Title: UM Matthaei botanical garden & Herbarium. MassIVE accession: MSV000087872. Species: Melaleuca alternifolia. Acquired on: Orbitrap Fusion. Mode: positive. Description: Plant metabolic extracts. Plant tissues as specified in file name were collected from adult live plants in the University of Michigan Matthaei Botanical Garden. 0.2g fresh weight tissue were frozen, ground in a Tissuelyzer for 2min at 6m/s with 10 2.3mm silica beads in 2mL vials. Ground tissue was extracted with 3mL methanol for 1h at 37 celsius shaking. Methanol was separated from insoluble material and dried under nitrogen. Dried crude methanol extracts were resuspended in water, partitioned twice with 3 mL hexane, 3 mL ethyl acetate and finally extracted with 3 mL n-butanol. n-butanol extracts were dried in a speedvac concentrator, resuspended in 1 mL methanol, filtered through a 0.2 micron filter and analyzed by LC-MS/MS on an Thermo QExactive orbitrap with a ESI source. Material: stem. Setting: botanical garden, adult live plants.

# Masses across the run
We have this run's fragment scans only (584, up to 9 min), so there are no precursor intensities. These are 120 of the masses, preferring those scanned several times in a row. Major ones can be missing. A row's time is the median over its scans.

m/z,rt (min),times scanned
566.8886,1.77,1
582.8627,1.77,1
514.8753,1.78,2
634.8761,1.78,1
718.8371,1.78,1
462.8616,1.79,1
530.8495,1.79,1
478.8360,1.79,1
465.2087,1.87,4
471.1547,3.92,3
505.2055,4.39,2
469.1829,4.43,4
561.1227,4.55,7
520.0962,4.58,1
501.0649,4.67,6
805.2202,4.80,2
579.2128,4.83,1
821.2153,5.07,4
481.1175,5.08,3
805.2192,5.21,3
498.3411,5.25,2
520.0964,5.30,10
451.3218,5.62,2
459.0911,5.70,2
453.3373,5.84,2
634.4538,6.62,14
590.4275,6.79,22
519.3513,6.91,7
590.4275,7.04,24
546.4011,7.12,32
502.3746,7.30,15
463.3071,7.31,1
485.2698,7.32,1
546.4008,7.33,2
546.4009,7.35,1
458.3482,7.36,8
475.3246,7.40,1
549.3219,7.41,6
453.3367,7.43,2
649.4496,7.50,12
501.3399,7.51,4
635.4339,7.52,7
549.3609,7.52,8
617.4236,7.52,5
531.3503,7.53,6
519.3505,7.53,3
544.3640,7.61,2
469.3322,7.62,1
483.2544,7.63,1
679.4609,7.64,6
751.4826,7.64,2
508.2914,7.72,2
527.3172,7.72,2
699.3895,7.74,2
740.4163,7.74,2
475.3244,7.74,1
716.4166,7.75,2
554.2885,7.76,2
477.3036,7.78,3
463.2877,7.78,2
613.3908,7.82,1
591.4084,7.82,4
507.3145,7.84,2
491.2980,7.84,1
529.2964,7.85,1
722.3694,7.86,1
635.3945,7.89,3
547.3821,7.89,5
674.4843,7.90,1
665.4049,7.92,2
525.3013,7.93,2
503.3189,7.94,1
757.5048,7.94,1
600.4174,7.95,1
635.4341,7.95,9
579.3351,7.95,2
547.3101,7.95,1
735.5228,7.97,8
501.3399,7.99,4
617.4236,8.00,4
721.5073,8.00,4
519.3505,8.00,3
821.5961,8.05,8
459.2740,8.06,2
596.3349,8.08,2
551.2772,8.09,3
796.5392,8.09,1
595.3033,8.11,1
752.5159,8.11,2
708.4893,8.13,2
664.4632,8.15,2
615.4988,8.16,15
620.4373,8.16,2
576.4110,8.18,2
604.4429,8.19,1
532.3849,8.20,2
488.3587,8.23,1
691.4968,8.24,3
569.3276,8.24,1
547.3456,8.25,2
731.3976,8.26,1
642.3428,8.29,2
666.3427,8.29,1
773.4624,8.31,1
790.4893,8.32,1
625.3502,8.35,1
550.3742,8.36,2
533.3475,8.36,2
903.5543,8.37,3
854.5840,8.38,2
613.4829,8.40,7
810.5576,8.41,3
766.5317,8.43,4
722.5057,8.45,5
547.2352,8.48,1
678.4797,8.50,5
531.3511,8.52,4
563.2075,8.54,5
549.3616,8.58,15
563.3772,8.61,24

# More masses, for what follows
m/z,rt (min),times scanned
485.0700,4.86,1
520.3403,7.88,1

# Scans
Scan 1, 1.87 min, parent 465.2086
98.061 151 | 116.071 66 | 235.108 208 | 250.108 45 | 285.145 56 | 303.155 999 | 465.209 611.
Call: [M+H]+ of C19H32N2O11; a weak lead is COC1=C(NC(CCC(N)=O)COC2OC(CO)C(O)C(O)C2O)CC(O)(CO)CC1=O or something close to it.
Possible structures for C19H32N2O11 [M+H]+ (probability):
- COC1=C(NC(CCC(N)=O)COC2OC(CO)C(O)C(O)C2O)CC(O)(CO)CC1=O: 38%
- COC1=C(NC(CCC(N)=O)COC2C(CO)OC(O)C(O)C2O)CC(O)(CO)CC1=O: 18%
- COC1=C(NC(CO)CCC(N)=O)CC(CO)(OC2C(CO)OC(O)C(O)C2O)CC1=O: 3%
- none of these: 41%
Annotated peaks:
- 465.209: C19H33N2O11+ precursor
- 303.155: C13H23N2O6+ loss of C6H10O5
- 285.145: C13H21N2O5+ loss of C6H12O6
- 250.108: C13H16NO4+
- 235.108: C12H15N2O3+
- 116.071: C5H10NO2+
- 98.061: C5H8NO+

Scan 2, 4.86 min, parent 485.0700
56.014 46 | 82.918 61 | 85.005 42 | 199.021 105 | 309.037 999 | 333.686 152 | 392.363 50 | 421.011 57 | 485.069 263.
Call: [M+Na]+ of C21H18O12; a weak lead is Kaempferol 3-glucuronide, O=C(O)C1OC(Oc2c(-c3ccc(O)cc3)oc3cc(O)cc(O)c3c2=O)C(O)C(O)C1O or something close to it. A better scan would help confirm this.
Annotated peaks:
- 485.069: C21H18NaO12+ precursor
- 309.037: C15H10NaO6+ loss of C6H8O6
- 199.021: C6H8NaO6+

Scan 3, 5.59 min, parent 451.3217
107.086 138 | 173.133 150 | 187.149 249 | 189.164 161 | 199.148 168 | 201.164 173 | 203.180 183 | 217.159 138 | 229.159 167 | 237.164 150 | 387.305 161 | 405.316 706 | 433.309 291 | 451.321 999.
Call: C30H42O3, [M+H]+: Dysolenticin B or an isomer (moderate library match). CC(C)=CC1C=C(C2CCC3(C)C4=CCC5C(C)(C)C(=O)CCC5(C)C4CCC23C)C(=O)O1.
Annotated peaks:
- 451.321: C30H43O3+ precursor
- 433.309: C30H41O2+ loss of H2O
- 405.316: C29H41O+ loss of CH2O2
- 387.305: C29H39+ loss of CH2O2 + H2O
- 237.164: C18H21+
- 229.159: C16H21O+
- 217.159: C15H21O+
- 203.180: C15H23+
- 201.164: C15H21+
- 199.148: C15H19+
- 189.164: C14H21+
- 187.149: C14H19+
- 173.133: C13H17+
- 107.086: C8H11+

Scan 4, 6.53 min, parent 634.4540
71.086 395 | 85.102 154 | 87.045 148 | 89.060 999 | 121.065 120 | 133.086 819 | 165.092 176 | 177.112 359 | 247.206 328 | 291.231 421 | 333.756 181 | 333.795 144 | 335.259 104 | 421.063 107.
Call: Tentative: Nonoxynol-9 (C33H60O10, [M+NH4]+), CCCCCCCCCc1ccc(OCCOCCOCCOCCOCCOCCOCCOCCOCCO)cc1, or a close isomer.
Annotated peaks:
- 335.259: C21H35O3+
- 291.231: C19H31O2+
- 247.206: C17H27O+
- 177.112: C8H17O4+
- 165.092: C10H13O2+
- 133.086: C6H13O3+
- 121.065: C8H9O+
- 89.060: C4H9O2+
- 87.045: C4H7O2+
- 85.102: C6H13+
- 71.086: C5H11+

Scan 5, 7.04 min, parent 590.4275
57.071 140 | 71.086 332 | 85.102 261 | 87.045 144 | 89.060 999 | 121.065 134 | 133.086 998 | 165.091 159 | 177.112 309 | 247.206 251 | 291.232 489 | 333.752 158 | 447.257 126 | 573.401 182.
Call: [M+NH4]+ of C31H56O9; a weak lead is CCCCCCCCCc1ccc(OCCOCCOCCOCCOCCOCCOCCOCCO)cc1 or something close to it. Class: Phenol ethers.
Possible structures for C31H56O9 [M+NH4]+ (probability):
- CCCCCCCCCc1ccc(OCCOCCOCCOCCOCCOCCOCCOCCO)cc1: 42%
- CCCCCCC(C)(C)c1ccc(OCCOCCOCCOCCOCCOCCOCCOCCO)cc1: 7%
- CCC(C)CCC(CC)c1ccc(OCCOCCOCCOCCOCCOCCOCCOCCO)cc1: 3%
- none of these: 48%
Annotated peaks:
- 573.401: C31H57O9+ loss of NH3
- 447.257: C22H39O9+ loss of C9H21N
- 291.232: C19H31O2+
- 247.206: C17H27O+
- 165.091: C10H13O2+
- 121.065: C8H9O+
- 87.045: C4H7O2+
- 85.102: C6H13+
- 71.086: C5H11+
- 57.071: C4H9+

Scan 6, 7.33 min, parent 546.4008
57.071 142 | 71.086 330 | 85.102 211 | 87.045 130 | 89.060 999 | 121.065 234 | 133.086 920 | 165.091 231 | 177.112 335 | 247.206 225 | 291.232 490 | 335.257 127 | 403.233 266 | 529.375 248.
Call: [M+NH4]+ of C29H52O8; a weak lead is CCCCCCCCCc1ccc(OCCOCCOCCOCCOCCOCCOCCO)cc1 or something close to it.
Possible structures for C29H52O8 [M+NH4]+ (probability):
- CCCCCCCCCc1ccc(OCCOCCOCCOCCOCCOCCOCCO)cc1: 22%
- CCCCCCC(C)(C)c1ccc(OCCOCCOCCOCCOCCOCCOCCO)cc1: 18%
- none of these: 60%
Annotated peaks:
- 529.375: C29H53O8+ loss of NH3
- 403.233: C20H35O8+ loss of C9H21N
- 291.232: C19H31O2+
- 247.206: C17H27O+
- 165.091: C10H13O2+
- 121.065: C8H9O+
- 87.045: C4H7O2+
- 85.102: C6H13+
- 71.086: C5H11+
- 57.071: C4H9+

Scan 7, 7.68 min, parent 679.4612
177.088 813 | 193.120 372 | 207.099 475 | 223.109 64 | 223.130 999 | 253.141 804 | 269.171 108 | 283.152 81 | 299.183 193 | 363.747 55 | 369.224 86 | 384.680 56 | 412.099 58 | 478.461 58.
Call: Likely PPG (11), CC(O)COC(C)COC(C)COC(C)COC(C)COC(C)COC(C)COC(C)COC(C)COC(C)COC(C)CO (C33H68O12, [M+Na]+). This ion alone may not settle the call.
Annotated peaks:
- 299.183: C14H28NaO5+
- 269.171: C13H26NaO4+

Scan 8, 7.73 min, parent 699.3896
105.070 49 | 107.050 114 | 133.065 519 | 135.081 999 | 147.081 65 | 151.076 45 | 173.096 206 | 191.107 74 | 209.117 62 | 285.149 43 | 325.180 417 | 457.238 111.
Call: [M+H]+ of C43H54O8; a weak lead is CCCCOCC(O)COc1ccc(C(C)(C)c2ccc(OCC(O)COc3ccc(C(C)(C)c4ccc(OCC5CO5)cc4)cc3)cc2)cc1 or something close to it.
Possible structures for C43H54O8 [M+H]+ (probability):
- CCCCOCC(O)COc1ccc(C(C)(C)c2ccc(OCC(O)COc3ccc(C(C)(C)c4ccc(OCC5CO5)cc4)cc3)cc2)cc1: 40%
- CC(C)COCC(O)COc1ccc(C(C)(C)c2ccc(OCC(O)COc3ccc(C(C)(C)c4ccc(OCC5CO5)cc4)cc3)cc2)cc1: 12%
- none of these: 48%
Annotated peaks:
- 457.238: C30H33O4+
- 325.180: C21H25O3+
- 285.149: C18H21O3+
- 209.117: C12H17O3+
- 191.107: C12H15O2+
- 173.096: C12H13O+
- 151.076: C9H11O2+
- 147.081: C10H11O+
- 135.081: C9H11O+
- 133.065: C9H9O+
- 107.050: C7H7O+
- 105.070: C8H9+

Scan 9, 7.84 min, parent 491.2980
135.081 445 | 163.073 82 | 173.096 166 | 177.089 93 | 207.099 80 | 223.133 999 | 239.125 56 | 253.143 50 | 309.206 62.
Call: Likely CCCCOCCOCC(O)COc1ccc(C(C)(C)c2ccc(OCC(O)COC)cc2)cc1 (C28H42O7, [M+H]+).
Possible structures for C28H42O7 [M+H]+ (probability):
- CCCCOCCOCC(O)COc1ccc(C(C)(C)c2ccc(OCC(O)COC)cc2)cc1: 75%
- none of these: 25%
Annotated peaks:
- 309.206: C18H29O4+ from *C(C)(C)c1ccc(OCC(O)COCCOCCCC)cc1
- 253.143: C14H21O4+
- 223.133: C13H19O3+ from *C(C)(C)c1ccc(OCC(O)COC)cc1
- 173.096: C12H13O+
- 135.081: C9H11O+

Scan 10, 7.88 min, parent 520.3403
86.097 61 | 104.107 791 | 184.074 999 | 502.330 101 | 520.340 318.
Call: Level 3: LPC 18:2 | C26H50NO7P | [M+H]+. The chain is known only by its carbons and double bonds.
Annotated peaks:
- 520.340: C26H51NO7P+ precursor
- 502.330: C26H49NO6P+ loss of H2O
- 184.074: C5H15NO4P+
- 104.107: C5H14NO+
- 86.097: C5H12N+

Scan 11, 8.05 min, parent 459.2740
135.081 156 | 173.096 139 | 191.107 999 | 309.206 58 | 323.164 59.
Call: Likely CCCCOCCOCC(O)COc1ccc(C(C)(C)c2ccc(OCC3CO3)cc2)cc1 (C27H38O6, [M+H]+).
Possible structures for C27H38O6 [M+H]+ (probability):
- CCCCOCCOCC(O)COc1ccc(C(C)(C)c2ccc(OCC3CO3)cc2)cc1: 71%
- none of these: 29%
Annotated peaks:
- 309.206: C18H29O4+ from *C(C)(C)c1ccc(OCC(O)COCCOCCCC)cc1
- 191.107: C12H15O2+ from *C(C)(C)c1ccc(OCC2CO2)cc1
- 173.096: C12H13O+
- 135.081: C9H11O+

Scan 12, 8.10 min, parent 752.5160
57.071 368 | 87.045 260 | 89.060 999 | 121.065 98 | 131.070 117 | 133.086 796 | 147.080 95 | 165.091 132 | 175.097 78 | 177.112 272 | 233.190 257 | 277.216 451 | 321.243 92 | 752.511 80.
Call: Likely CC(C)(C)CC(C)(C)c1ccc(OCCOCCOCCOCCOCCOCCOCCOCCOCCOCCOCCOCCO)cc1 (C38H70O13, [M+NH4]+).
Possible structures for C38H70O13 [M+NH4]+ (probability):
- CC(C)(C)CC(C)(C)c1ccc(OCCOCCOCCOCCOCCOCCOCCOCCOCCOCCOCCOCCO)cc1: 74%
- CCCCCCCCc1ccc(OCCOCCOCCOCCOCCOCCOCCOCCOCCOCCOCCOCCO)cc1: 4%
- none of these: 22%
Annotated peaks:
- 752.511: C38H74NO13+ precursor
- 321.243: C20H33O3+ from *CCOCCOCCOc1ccc(C(C)(C)CC(C)(C)C)cc1
- 277.216: C18H29O2+ from *CCOCCOc1ccc(C(C)(C)CC(C)(C)C)cc1
- 233.190: C16H25O+ from *CCOc1ccc(C(C)(C)CC(C)(C)C)cc1
- 177.112: C8H17O4+ from *CCOCCOCCOCCO
- 175.097: C8H15O4+
- 165.091: C10H13O2+
- 147.080: C10H11O+
- 133.086: C6H13O3+ from *CCOCCOCCO
- 131.070: C6H11O3+
- 121.065: C8H9O+
- 89.060: C4H9O2+ from *CCOCCO
- 87.045: C4H7O2+
- 57.071: C4H9+ from *C(C)(C)C

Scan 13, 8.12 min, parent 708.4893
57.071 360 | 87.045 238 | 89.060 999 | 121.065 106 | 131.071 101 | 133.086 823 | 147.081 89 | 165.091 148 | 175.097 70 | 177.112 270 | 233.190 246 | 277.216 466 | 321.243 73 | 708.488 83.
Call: [M+NH4]+ of C36H66O12; best candidate, uncertain: Octoxynol-11, CC(C)(C)CC(C)(C)c1ccc(OCCOCCOCCOCCOCCOCCOCCOCCOCCOCCOCCO)cc1.
Possible structures for C36H66O12 [M+NH4]+ (probability):
- Octoxynol-11, CC(C)(C)CC(C)(C)c1ccc(OCCOCCOCCOCCOCCOCCOCCOCCOCCOCCOCCO)cc1: 65%
- CCCCCCCCc1ccc(OCCOCCOCCOCCOCCOCCOCCOCCOCCOCCOCCO)cc1: 3%
- none of these: 32%
Annotated peaks:
- 708.488: C36H70NO12+ precursor
- 321.243: C20H33O3+
- 277.216: C18H29O2+
- 233.190: C16H25O+
- 177.112: C8H17O4+
- 175.097: C8H15O4+
- 165.091: C10H13O2+
- 147.081: C10H11O+
- 133.086: C6H13O3+
- 131.071: C6H11O3+
- 121.065: C8H9O+
- 89.060: C4H9O2+
- 87.045: C4H7O2+
- 57.071: C4H9+

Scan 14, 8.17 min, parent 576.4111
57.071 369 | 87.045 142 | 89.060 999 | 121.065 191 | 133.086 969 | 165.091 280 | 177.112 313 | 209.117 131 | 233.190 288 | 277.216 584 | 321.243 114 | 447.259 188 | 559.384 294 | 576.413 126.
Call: [M+NH4]+ of C30H54O9; best candidate, uncertain: Anapoe-X-114, CC(C)(C)CC(C)(C)c1ccc(OCCOCCOCCOCCOCCOCCOCCOCCO)cc1.
Possible structures for C30H54O9 [M+NH4]+ (probability):
- Anapoe-X-114, CC(C)(C)CC(C)(C)c1ccc(OCCOCCOCCOCCOCCOCCOCCOCCO)cc1: 54%
- CCCCCCCCc1ccc(OCCOCCOCCOCCOCCOCCOCCOCCO)cc1: 11%
- none of these: 35%
Annotated peaks:
- 576.413: C30H58NO9+ precursor
- 559.384: C30H55O9+ loss of NH3
- 447.259: C22H39O9+ loss of C8H19N
- 277.216: C18H29O2+
- 233.190: C16H25O+
- 209.117: C12H17O3+
- 177.112: C8H17O4+
- 165.091: C10H13O2+
- 133.086: C6H13O3+
- 121.065: C8H9O+
- 89.060: C4H9O2+
- 87.045: C4H7O2+
- 57.071: C4H9+

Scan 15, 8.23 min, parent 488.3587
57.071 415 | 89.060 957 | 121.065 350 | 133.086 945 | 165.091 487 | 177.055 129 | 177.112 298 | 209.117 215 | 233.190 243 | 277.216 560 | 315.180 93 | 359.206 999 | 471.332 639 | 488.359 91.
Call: Likely CC(C)(C)CC(C)(C)c1ccc(OCCOCCOCCOCCOCCOCCO)cc1 (C26H46O7, [M+NH4]+).
Possible structures for C26H46O7 [M+NH4]+ (probability):
- CC(C)(C)CC(C)(C)c1ccc(OCCOCCOCCOCCOCCOCCO)cc1: 78%
- none of these: 22%
Annotated peaks:
- 488.359: C26H50NO7+ precursor
- 471.332: C26H47O7+ loss of NH3
- 359.206: C18H31O7+ from *c1ccc(OCCOCCOCCOCCOCCOCCO)cc1
- 315.180: C16H27O6+ loss of C10H23NO
- 233.190: C16H25O+ from *CCOc1ccc(C(C)(C)CC(C)(C)C)cc1
- 209.117: C12H17O3+
- 177.055: C10H9O3+
- 165.091: C10H13O2+
- 121.065: C8H9O+
- 57.071: C4H9+ from *C(C)(C)C

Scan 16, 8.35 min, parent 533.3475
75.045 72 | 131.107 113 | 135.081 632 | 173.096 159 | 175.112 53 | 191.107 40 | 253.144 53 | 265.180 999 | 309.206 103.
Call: Likely CCCCOCCOCC(O)COc1ccc(C(C)(C)c2ccc(OCC(O)COCCCC)cc2)cc1 (C31H48O7, [M+H]+).
Possible structures for C31H48O7 [M+H]+ (probability):
- CCCCOCCOCC(O)COc1ccc(C(C)(C)c2ccc(OCC(O)COCCCC)cc2)cc1: 74%
- none of these: 26%
Annotated peaks:
- 309.206: C18H29O4+ from *C(C)(C)c1ccc(OCC(O)COCCOCCCC)cc1
- 265.180: C16H25O3+ from *C(C)(C)c1ccc(OCC(O)COCCCC)cc1
- 253.144: C14H21O4+
- 191.107: C12H15O2+
- 175.112: C12H15O+
- 173.096: C12H13O+
- 135.081: C9H11O+
- 131.107: C7H15O2+
- 75.045: C3H7O2+

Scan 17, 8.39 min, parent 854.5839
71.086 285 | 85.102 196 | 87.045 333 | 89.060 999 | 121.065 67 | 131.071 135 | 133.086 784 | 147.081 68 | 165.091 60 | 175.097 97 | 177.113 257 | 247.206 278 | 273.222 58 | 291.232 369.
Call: [M+NH4]+ of C43H80O15; a weak lead is CCCCCCCCCc1ccc(OCCOCCOCCOCCOCCOCCOCCOCCOCCOCCOCCOCCOCCOCCO)cc1 or something close to it.
Possible structures for C43H80O15 [M+NH4]+ (probability):
- CCCCCCCCCc1ccc(OCCOCCOCCOCCOCCOCCOCCOCCOCCOCCOCCOCCOCCOCCO)cc1: 33%
- CCC(C)CCC(CC)c1ccc(OCCOCCOCCOCCOCCOCCOCCOCCOCCOCCOCCOCCOCCOCCO)cc1: 6%
- CCCCCCC(C)(C)c1ccc(OCCOCCOCCOCCOCCOCCOCCOCCOCCOCCOCCOCCOCCOCCO)cc1: 4%
- none of these: 57%
Annotated peaks:
- 291.232: C19H31O2+
- 273.222: C19H29O+
- 247.206: C17H27O+
- 177.113: C8H17O4+
- 175.097: C8H15O4+
- 165.091: C10H13O2+
- 147.081: C10H11O+
- 133.086: C6H13O3+
- 131.071: C6H11O3+
- 121.065: C8H9O+
- 89.060: C4H9O2+
- 87.045: C4H7O2+
- 85.102: C6H13+
- 71.086: C5H11+

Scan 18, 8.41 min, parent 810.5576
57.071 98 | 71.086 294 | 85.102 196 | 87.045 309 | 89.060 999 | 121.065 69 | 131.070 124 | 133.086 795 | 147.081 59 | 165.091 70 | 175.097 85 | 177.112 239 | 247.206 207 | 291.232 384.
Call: [M+NH4]+ of C41H76O14; a weak lead is CCCCCCCCCc1ccc(OCCOCCOCCOCCOCCOCCOCCOCCOCCOCCOCCOCCOCCO)cc1 or something close to it.
Possible structures for C41H76O14 [M+NH4]+ (probability):
- CCCCCCCCCc1ccc(OCCOCCOCCOCCOCCOCCOCCOCCOCCOCCOCCOCCOCCO)cc1: 23%
- CCCCCCC(C)(C)c1ccc(OCCOCCOCCOCCOCCOCCOCCOCCOCCOCCOCCOCCOCCO)cc1: 5%
- CCC(C)CCC(CC)c1ccc(OCCOCCOCCOCCOCCOCCOCCOCCOCCOCCOCCOCCOCCO)cc1: 5%
- CCCCCC(C)(CC)c1ccc(OCCOCCOCCOCCOCCOCCOCCOCCOCCOCCOCCOCCOCCO)cc1: 3%
- none of these: 64%
Annotated peaks:
- 291.232: C19H31O2+
- 247.206: C17H27O+
- 177.112: C8H17O4+
- 175.097: C8H15O4+
- 165.091: C10H13O2+
- 147.081: C10H11O+
- 133.086: C6H13O3+
- 131.070: C6H11O3+
- 121.065: C8H9O+
- 89.060: C4H9O2+
- 87.045: C4H7O2+
- 85.102: C6H13+
- 71.086: C5H11+
- 57.071: C4H9+

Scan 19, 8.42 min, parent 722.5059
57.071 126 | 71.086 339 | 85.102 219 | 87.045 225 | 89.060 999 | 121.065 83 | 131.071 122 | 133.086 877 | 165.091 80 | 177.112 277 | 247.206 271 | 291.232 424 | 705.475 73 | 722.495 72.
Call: [M+NH4]+ of C37H68O12; a weak lead is CCCCCCCCCc1ccc(OCCOCCOCCOCCOCCOCCOCCOCCOCCOCCOCCO)cc1 or something close to it.
Possible structures for C37H68O12 [M+NH4]+ (probability):
- CCCCCCCCCc1ccc(OCCOCCOCCOCCOCCOCCOCCOCCOCCOCCOCCO)cc1: 37%
- CCCCCCC(C)(C)c1ccc(OCCOCCOCCOCCOCCOCCOCCOCCOCCOCCOCCO)cc1: 11%
- CCC(C)CCC(CC)c1ccc(OCCOCCOCCOCCOCCOCCOCCOCCOCCOCCOCCO)cc1: 6%
- none of these: 46%
Annotated peaks:
- 291.232: C19H31O2+
- 247.206: C17H27O+
- 177.112: C8H17O4+
- 165.091: C10H13O2+
- 133.086: C6H13O3+
- 131.071: C6H11O3+
- 121.065: C8H9O+
- 89.060: C4H9O2+
- 87.045: C4H7O2+
- 85.102: C6H13+
- 71.086: C5H11+
- 57.071: C4H9+

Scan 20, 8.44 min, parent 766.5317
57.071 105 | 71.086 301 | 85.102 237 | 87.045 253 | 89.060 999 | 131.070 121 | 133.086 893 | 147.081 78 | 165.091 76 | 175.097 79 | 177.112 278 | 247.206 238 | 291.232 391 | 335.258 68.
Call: [M+NH4]+ of C39H72O13; a weak lead is CCCCCCCCCc1ccc(OCCOCCOCCOCCOCCOCCOCCOCCOCCOCCOCCOCCO)cc1 or something close to it.
Possible structures for C39H72O13 [M+NH4]+ (probability):
- CCCCCCCCCc1ccc(OCCOCCOCCOCCOCCOCCOCCOCCOCCOCCOCCOCCO)cc1: 33%
- CCCCCCC(C)(C)c1ccc(OCCOCCOCCOCCOCCOCCOCCOCCOCCOCCOCCOCCO)cc1: 4%
- none of these: 63%
Annotated peaks:
- 335.258: C21H35O3+
- 291.232: C19H31O2+
- 247.206: C17H27O+
- 177.112: C8H17O4+
- 175.097: C8H15O4+
- 165.091: C10H13O2+
- 147.081: C10H11O+
- 133.086: C6H13O3+
- 131.070: C6H11O3+
- 89.060: C4H9O2+
- 87.045: C4H7O2+
- 85.102: C6H13+
- 71.086: C5H11+
- 57.071: C4H9+

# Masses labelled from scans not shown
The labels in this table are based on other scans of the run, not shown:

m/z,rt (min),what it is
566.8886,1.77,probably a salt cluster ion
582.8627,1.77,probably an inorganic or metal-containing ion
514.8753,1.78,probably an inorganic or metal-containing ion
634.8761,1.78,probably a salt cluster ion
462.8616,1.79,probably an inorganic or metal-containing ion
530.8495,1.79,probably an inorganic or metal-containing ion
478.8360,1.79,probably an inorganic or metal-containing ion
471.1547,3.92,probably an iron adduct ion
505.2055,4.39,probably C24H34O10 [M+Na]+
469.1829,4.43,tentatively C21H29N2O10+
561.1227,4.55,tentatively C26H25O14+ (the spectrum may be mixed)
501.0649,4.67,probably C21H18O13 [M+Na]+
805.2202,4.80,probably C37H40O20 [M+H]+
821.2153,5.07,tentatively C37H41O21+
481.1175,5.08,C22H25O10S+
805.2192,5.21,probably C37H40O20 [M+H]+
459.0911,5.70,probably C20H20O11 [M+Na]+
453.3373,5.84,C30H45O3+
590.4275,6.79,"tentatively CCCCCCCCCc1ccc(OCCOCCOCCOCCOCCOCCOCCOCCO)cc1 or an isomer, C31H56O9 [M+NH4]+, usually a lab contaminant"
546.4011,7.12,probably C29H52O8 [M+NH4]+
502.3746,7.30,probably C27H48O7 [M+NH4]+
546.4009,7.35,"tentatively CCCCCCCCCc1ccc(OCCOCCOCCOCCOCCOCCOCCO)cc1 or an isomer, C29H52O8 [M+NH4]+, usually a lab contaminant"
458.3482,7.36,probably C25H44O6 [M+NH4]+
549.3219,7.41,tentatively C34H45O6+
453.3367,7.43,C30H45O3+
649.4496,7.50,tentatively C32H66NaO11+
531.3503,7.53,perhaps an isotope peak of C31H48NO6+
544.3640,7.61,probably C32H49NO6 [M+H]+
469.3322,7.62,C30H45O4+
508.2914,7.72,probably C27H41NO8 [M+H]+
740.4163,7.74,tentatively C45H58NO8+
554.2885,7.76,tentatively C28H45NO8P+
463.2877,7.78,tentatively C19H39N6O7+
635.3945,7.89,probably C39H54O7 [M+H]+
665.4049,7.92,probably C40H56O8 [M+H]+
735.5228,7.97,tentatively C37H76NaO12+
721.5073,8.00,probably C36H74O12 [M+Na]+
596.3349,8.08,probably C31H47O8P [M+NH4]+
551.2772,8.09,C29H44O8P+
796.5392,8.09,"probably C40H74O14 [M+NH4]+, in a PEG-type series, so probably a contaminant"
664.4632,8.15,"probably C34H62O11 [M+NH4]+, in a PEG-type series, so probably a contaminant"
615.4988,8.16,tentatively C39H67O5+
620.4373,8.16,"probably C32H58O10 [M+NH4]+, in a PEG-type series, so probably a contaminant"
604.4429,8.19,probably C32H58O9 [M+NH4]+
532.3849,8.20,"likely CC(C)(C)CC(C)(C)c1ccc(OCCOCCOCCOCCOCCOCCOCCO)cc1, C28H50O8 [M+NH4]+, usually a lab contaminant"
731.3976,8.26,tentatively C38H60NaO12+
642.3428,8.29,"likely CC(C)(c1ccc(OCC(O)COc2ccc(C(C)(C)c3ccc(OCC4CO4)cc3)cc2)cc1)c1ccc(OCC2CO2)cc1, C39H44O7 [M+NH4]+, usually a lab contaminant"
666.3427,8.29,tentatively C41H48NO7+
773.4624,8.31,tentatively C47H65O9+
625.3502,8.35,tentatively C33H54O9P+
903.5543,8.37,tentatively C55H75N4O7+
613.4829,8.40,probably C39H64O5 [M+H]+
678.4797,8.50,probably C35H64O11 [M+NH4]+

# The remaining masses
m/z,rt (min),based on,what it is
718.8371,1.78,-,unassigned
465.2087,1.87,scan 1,"tentatively COC1=C(NC(CCC(N)=O)COC2OC(CO)C(O)C(O)C2O)CC(O)(CO)CC1=O or an isomer, C19H32N2O11 [M+H]+"
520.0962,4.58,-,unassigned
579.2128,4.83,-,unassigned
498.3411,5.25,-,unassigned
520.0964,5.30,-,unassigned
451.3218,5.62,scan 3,"tentatively Dysolenticin B or an isomer, C30H42O3 [M+H]+"
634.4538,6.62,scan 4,"tentatively Nonoxynol-9 or an isomer, C33H60O10 [M+NH4]+, usually a lab contaminant"
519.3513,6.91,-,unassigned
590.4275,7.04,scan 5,"tentatively CCCCCCCCCc1ccc(OCCOCCOCCOCCOCCOCCOCCOCCO)cc1 or an isomer, C31H56O9 [M+NH4]+, usually a lab contaminant"
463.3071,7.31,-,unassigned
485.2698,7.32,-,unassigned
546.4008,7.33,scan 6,"tentatively CCCCCCCCCc1ccc(OCCOCCOCCOCCOCCOCCOCCO)cc1 or an isomer, C29H52O8 [M+NH4]+, usually a lab contaminant"
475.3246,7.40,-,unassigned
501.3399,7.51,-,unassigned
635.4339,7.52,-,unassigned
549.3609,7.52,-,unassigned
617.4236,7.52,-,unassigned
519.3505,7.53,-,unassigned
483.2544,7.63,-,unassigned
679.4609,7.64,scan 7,"likely PPG (11), C33H68O12 [M+Na]+, usually a lab contaminant"
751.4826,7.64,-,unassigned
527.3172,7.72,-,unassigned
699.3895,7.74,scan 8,"tentatively CCCCOCC(O)COc1ccc(C(C)(C)c2ccc(OCC(O)COc3ccc(C(C)(C)c4ccc(OCC5CO5)cc4)cc3)cc2)cc1 or an isomer, C43H54O8 [M+H]+"
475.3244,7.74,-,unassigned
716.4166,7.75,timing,probably [M+NH4]+ of the molecule that gives 699.3895 (C43H54O8)
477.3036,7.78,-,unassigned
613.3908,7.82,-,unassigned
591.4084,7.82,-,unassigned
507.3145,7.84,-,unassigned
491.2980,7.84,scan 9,"likely CCCCOCCOCC(O)COc1ccc(C(C)(C)c2ccc(OCC(O)COC)cc2)cc1, C28H42O7 [M+H]+"
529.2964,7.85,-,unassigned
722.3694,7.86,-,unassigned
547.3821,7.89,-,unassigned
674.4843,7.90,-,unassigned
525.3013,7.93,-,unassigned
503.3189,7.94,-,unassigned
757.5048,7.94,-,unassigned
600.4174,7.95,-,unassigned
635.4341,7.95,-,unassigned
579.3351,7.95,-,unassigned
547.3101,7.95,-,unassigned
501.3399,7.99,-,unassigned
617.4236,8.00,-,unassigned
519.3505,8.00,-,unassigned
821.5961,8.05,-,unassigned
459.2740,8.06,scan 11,"likely CCCCOCCOCC(O)COc1ccc(C(C)(C)c2ccc(OCC3CO3)cc2)cc1, C27H38O6 [M+H]+, usually a lab contaminant"
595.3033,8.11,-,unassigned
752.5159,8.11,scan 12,"likely CC(C)(C)CC(C)(C)c1ccc(OCCOCCOCCOCCOCCOCCOCCOCCOCCOCCOCCOCCO)cc1, C38H70O13 [M+NH4]+, usually a lab contaminant"
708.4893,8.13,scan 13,"tentatively Octoxynol-11, C36H66O12 [M+NH4]+, usually a lab contaminant"
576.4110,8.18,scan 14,"tentatively Anapoe-X-114, C30H54O9 [M+NH4]+, usually a lab contaminant"
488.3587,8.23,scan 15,"likely CC(C)(C)CC(C)(C)c1ccc(OCCOCCOCCOCCOCCOCCO)cc1, C26H46O7 [M+NH4]+, usually a lab contaminant"
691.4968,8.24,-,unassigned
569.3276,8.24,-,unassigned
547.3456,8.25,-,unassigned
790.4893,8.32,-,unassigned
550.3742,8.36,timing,"probably [M+NH4]+ of the molecule that gives 533.3475 (C31H48O7), usually a lab contaminant"
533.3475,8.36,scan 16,"likely CCCCOCCOCC(O)COc1ccc(C(C)(C)c2ccc(OCC(O)COCCCC)cc2)cc1, C31H48O7 [M+H]+, usually a lab contaminant"
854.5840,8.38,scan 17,"tentatively CCCCCCCCCc1ccc(OCCOCCOCCOCCOCCOCCOCCOCCOCCOCCOCCOCCOCCOCCO)cc1 or an isomer, C43H80O15 [M+NH4]+, usually a lab contaminant"
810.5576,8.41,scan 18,"tentatively CCCCCCCCCc1ccc(OCCOCCOCCOCCOCCOCCOCCOCCOCCOCCOCCOCCOCCO)cc1 or an isomer, C41H76O14 [M+NH4]+, usually a lab contaminant"
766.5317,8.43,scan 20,"tentatively CCCCCCCCCc1ccc(OCCOCCOCCOCCOCCOCCOCCOCCOCCOCCOCCOCCO)cc1 or an isomer, C39H72O13 [M+NH4]+, usually a lab contaminant"
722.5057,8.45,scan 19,"tentatively CCCCCCCCCc1ccc(OCCOCCOCCOCCOCCOCCOCCOCCOCCOCCOCCO)cc1 or an isomer, C37H68O12 [M+NH4]+, usually a lab contaminant"
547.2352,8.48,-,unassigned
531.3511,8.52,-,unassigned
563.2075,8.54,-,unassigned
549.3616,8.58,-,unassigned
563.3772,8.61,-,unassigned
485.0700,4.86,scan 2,"tentatively Kaempferol 3-glucuronide or an isomer, C21H18O12 [M+Na]+"
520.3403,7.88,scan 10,"LPC 18:2, C26H50NO7P [M+H]+"

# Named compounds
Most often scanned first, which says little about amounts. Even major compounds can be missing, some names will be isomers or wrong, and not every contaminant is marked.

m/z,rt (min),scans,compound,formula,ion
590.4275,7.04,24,"tentatively CCCCCCCCCc1ccc(OCCOCCOCCOCCOCCOCCOCCOCCO)cc1 or an isomer, usually a lab contaminant",C31H56O9,[M+NH4]+
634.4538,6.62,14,"tentatively Nonoxynol-9 or an isomer, usually a lab contaminant",C33H60O10,[M+NH4]+
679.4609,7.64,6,"likely PPG (11), usually a lab contaminant",C33H68O12,[M+Na]+
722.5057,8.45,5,"tentatively CCCCCCCCCc1ccc(OCCOCCOCCOCCOCCOCCOCCOCCOCCOCCOCCO)cc1 or an isomer, usually a lab contaminant",C37H68O12,[M+NH4]+
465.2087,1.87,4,tentatively COC1=C(NC(CCC(N)=O)COC2OC(CO)C(O)C(O)C2O)CC(O)(CO)CC1=O or an isomer,C19H32N2O11,[M+H]+
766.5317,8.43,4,"tentatively CCCCCCCCCc1ccc(OCCOCCOCCOCCOCCOCCOCCOCCOCCOCCOCCOCCO)cc1 or an isomer, usually a lab contaminant",C39H72O13,[M+NH4]+
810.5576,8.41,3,"tentatively CCCCCCCCCc1ccc(OCCOCCOCCOCCOCCOCCOCCOCCOCCOCCOCCOCCOCCO)cc1 or an isomer, usually a lab contaminant",C41H76O14,[M+NH4]+
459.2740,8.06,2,"likely CCCCOCCOCC(O)COc1ccc(C(C)(C)c2ccc(OCC3CO3)cc2)cc1, usually a lab contaminant",C27H38O6,[M+H]+
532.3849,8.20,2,"likely CC(C)(C)CC(C)(C)c1ccc(OCCOCCOCCOCCOCCOCCOCCO)cc1, usually a lab contaminant",C28H50O8,[M+NH4]+
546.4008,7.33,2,"tentatively CCCCCCCCCc1ccc(OCCOCCOCCOCCOCCOCCOCCO)cc1 or an isomer, usually a lab contaminant",C29H52O8,[M+NH4]+
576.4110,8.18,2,"tentatively Anapoe-X-114, usually a lab contaminant",C30H54O9,[M+NH4]+
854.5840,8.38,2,"tentatively CCCCCCCCCc1ccc(OCCOCCOCCOCCOCCOCCOCCOCCOCCOCCOCCOCCOCCOCCO)cc1 or an isomer, usually a lab contaminant",C43H80O15,[M+NH4]+
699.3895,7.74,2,tentatively CCCCOCC(O)COc1ccc(C(C)(C)c2ccc(OCC(O)COc3ccc(C(C)(C)c4ccc(OCC5CO5)cc4)cc3)cc2)cc1 or an isomer,C43H54O8,[M+H]+
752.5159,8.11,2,"likely CC(C)(C)CC(C)(C)c1ccc(OCCOCCOCCOCCOCCOCCOCCOCCOCCOCCOCCOCCO)cc1, usually a lab contaminant",C38H70O13,[M+NH4]+
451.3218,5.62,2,tentatively Dysolenticin B or an isomer,C30H42O3,[M+H]+
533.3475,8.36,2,"likely CCCCOCCOCC(O)COc1ccc(C(C)(C)c2ccc(OCC(O)COCCCC)cc2)cc1, usually a lab contaminant",C31H48O7,[M+H]+
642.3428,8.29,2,"likely CC(C)(c1ccc(OCC(O)COc2ccc(C(C)(C)c3ccc(OCC4CO4)cc3)cc2)cc1)c1ccc(OCC2CO2)cc1, usually a lab contaminant",C39H44O7,[M+NH4]+
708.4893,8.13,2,"tentatively Octoxynol-11, usually a lab contaminant",C36H66O12,[M+NH4]+
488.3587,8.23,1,"likely CC(C)(C)CC(C)(C)c1ccc(OCCOCCOCCOCCOCCOCCO)cc1, usually a lab contaminant",C26H46O7,[M+NH4]+
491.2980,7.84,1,likely CCCCOCCOCC(O)COc1ccc(C(C)(C)c2ccc(OCC(O)COC)cc2)cc1,C28H42O7,[M+H]+
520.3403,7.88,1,LPC 18:2,C26H50NO7P,[M+H]+
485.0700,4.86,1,tentatively Kaempferol 3-glucuronide or an isomer,C21H18O12,[M+Na]+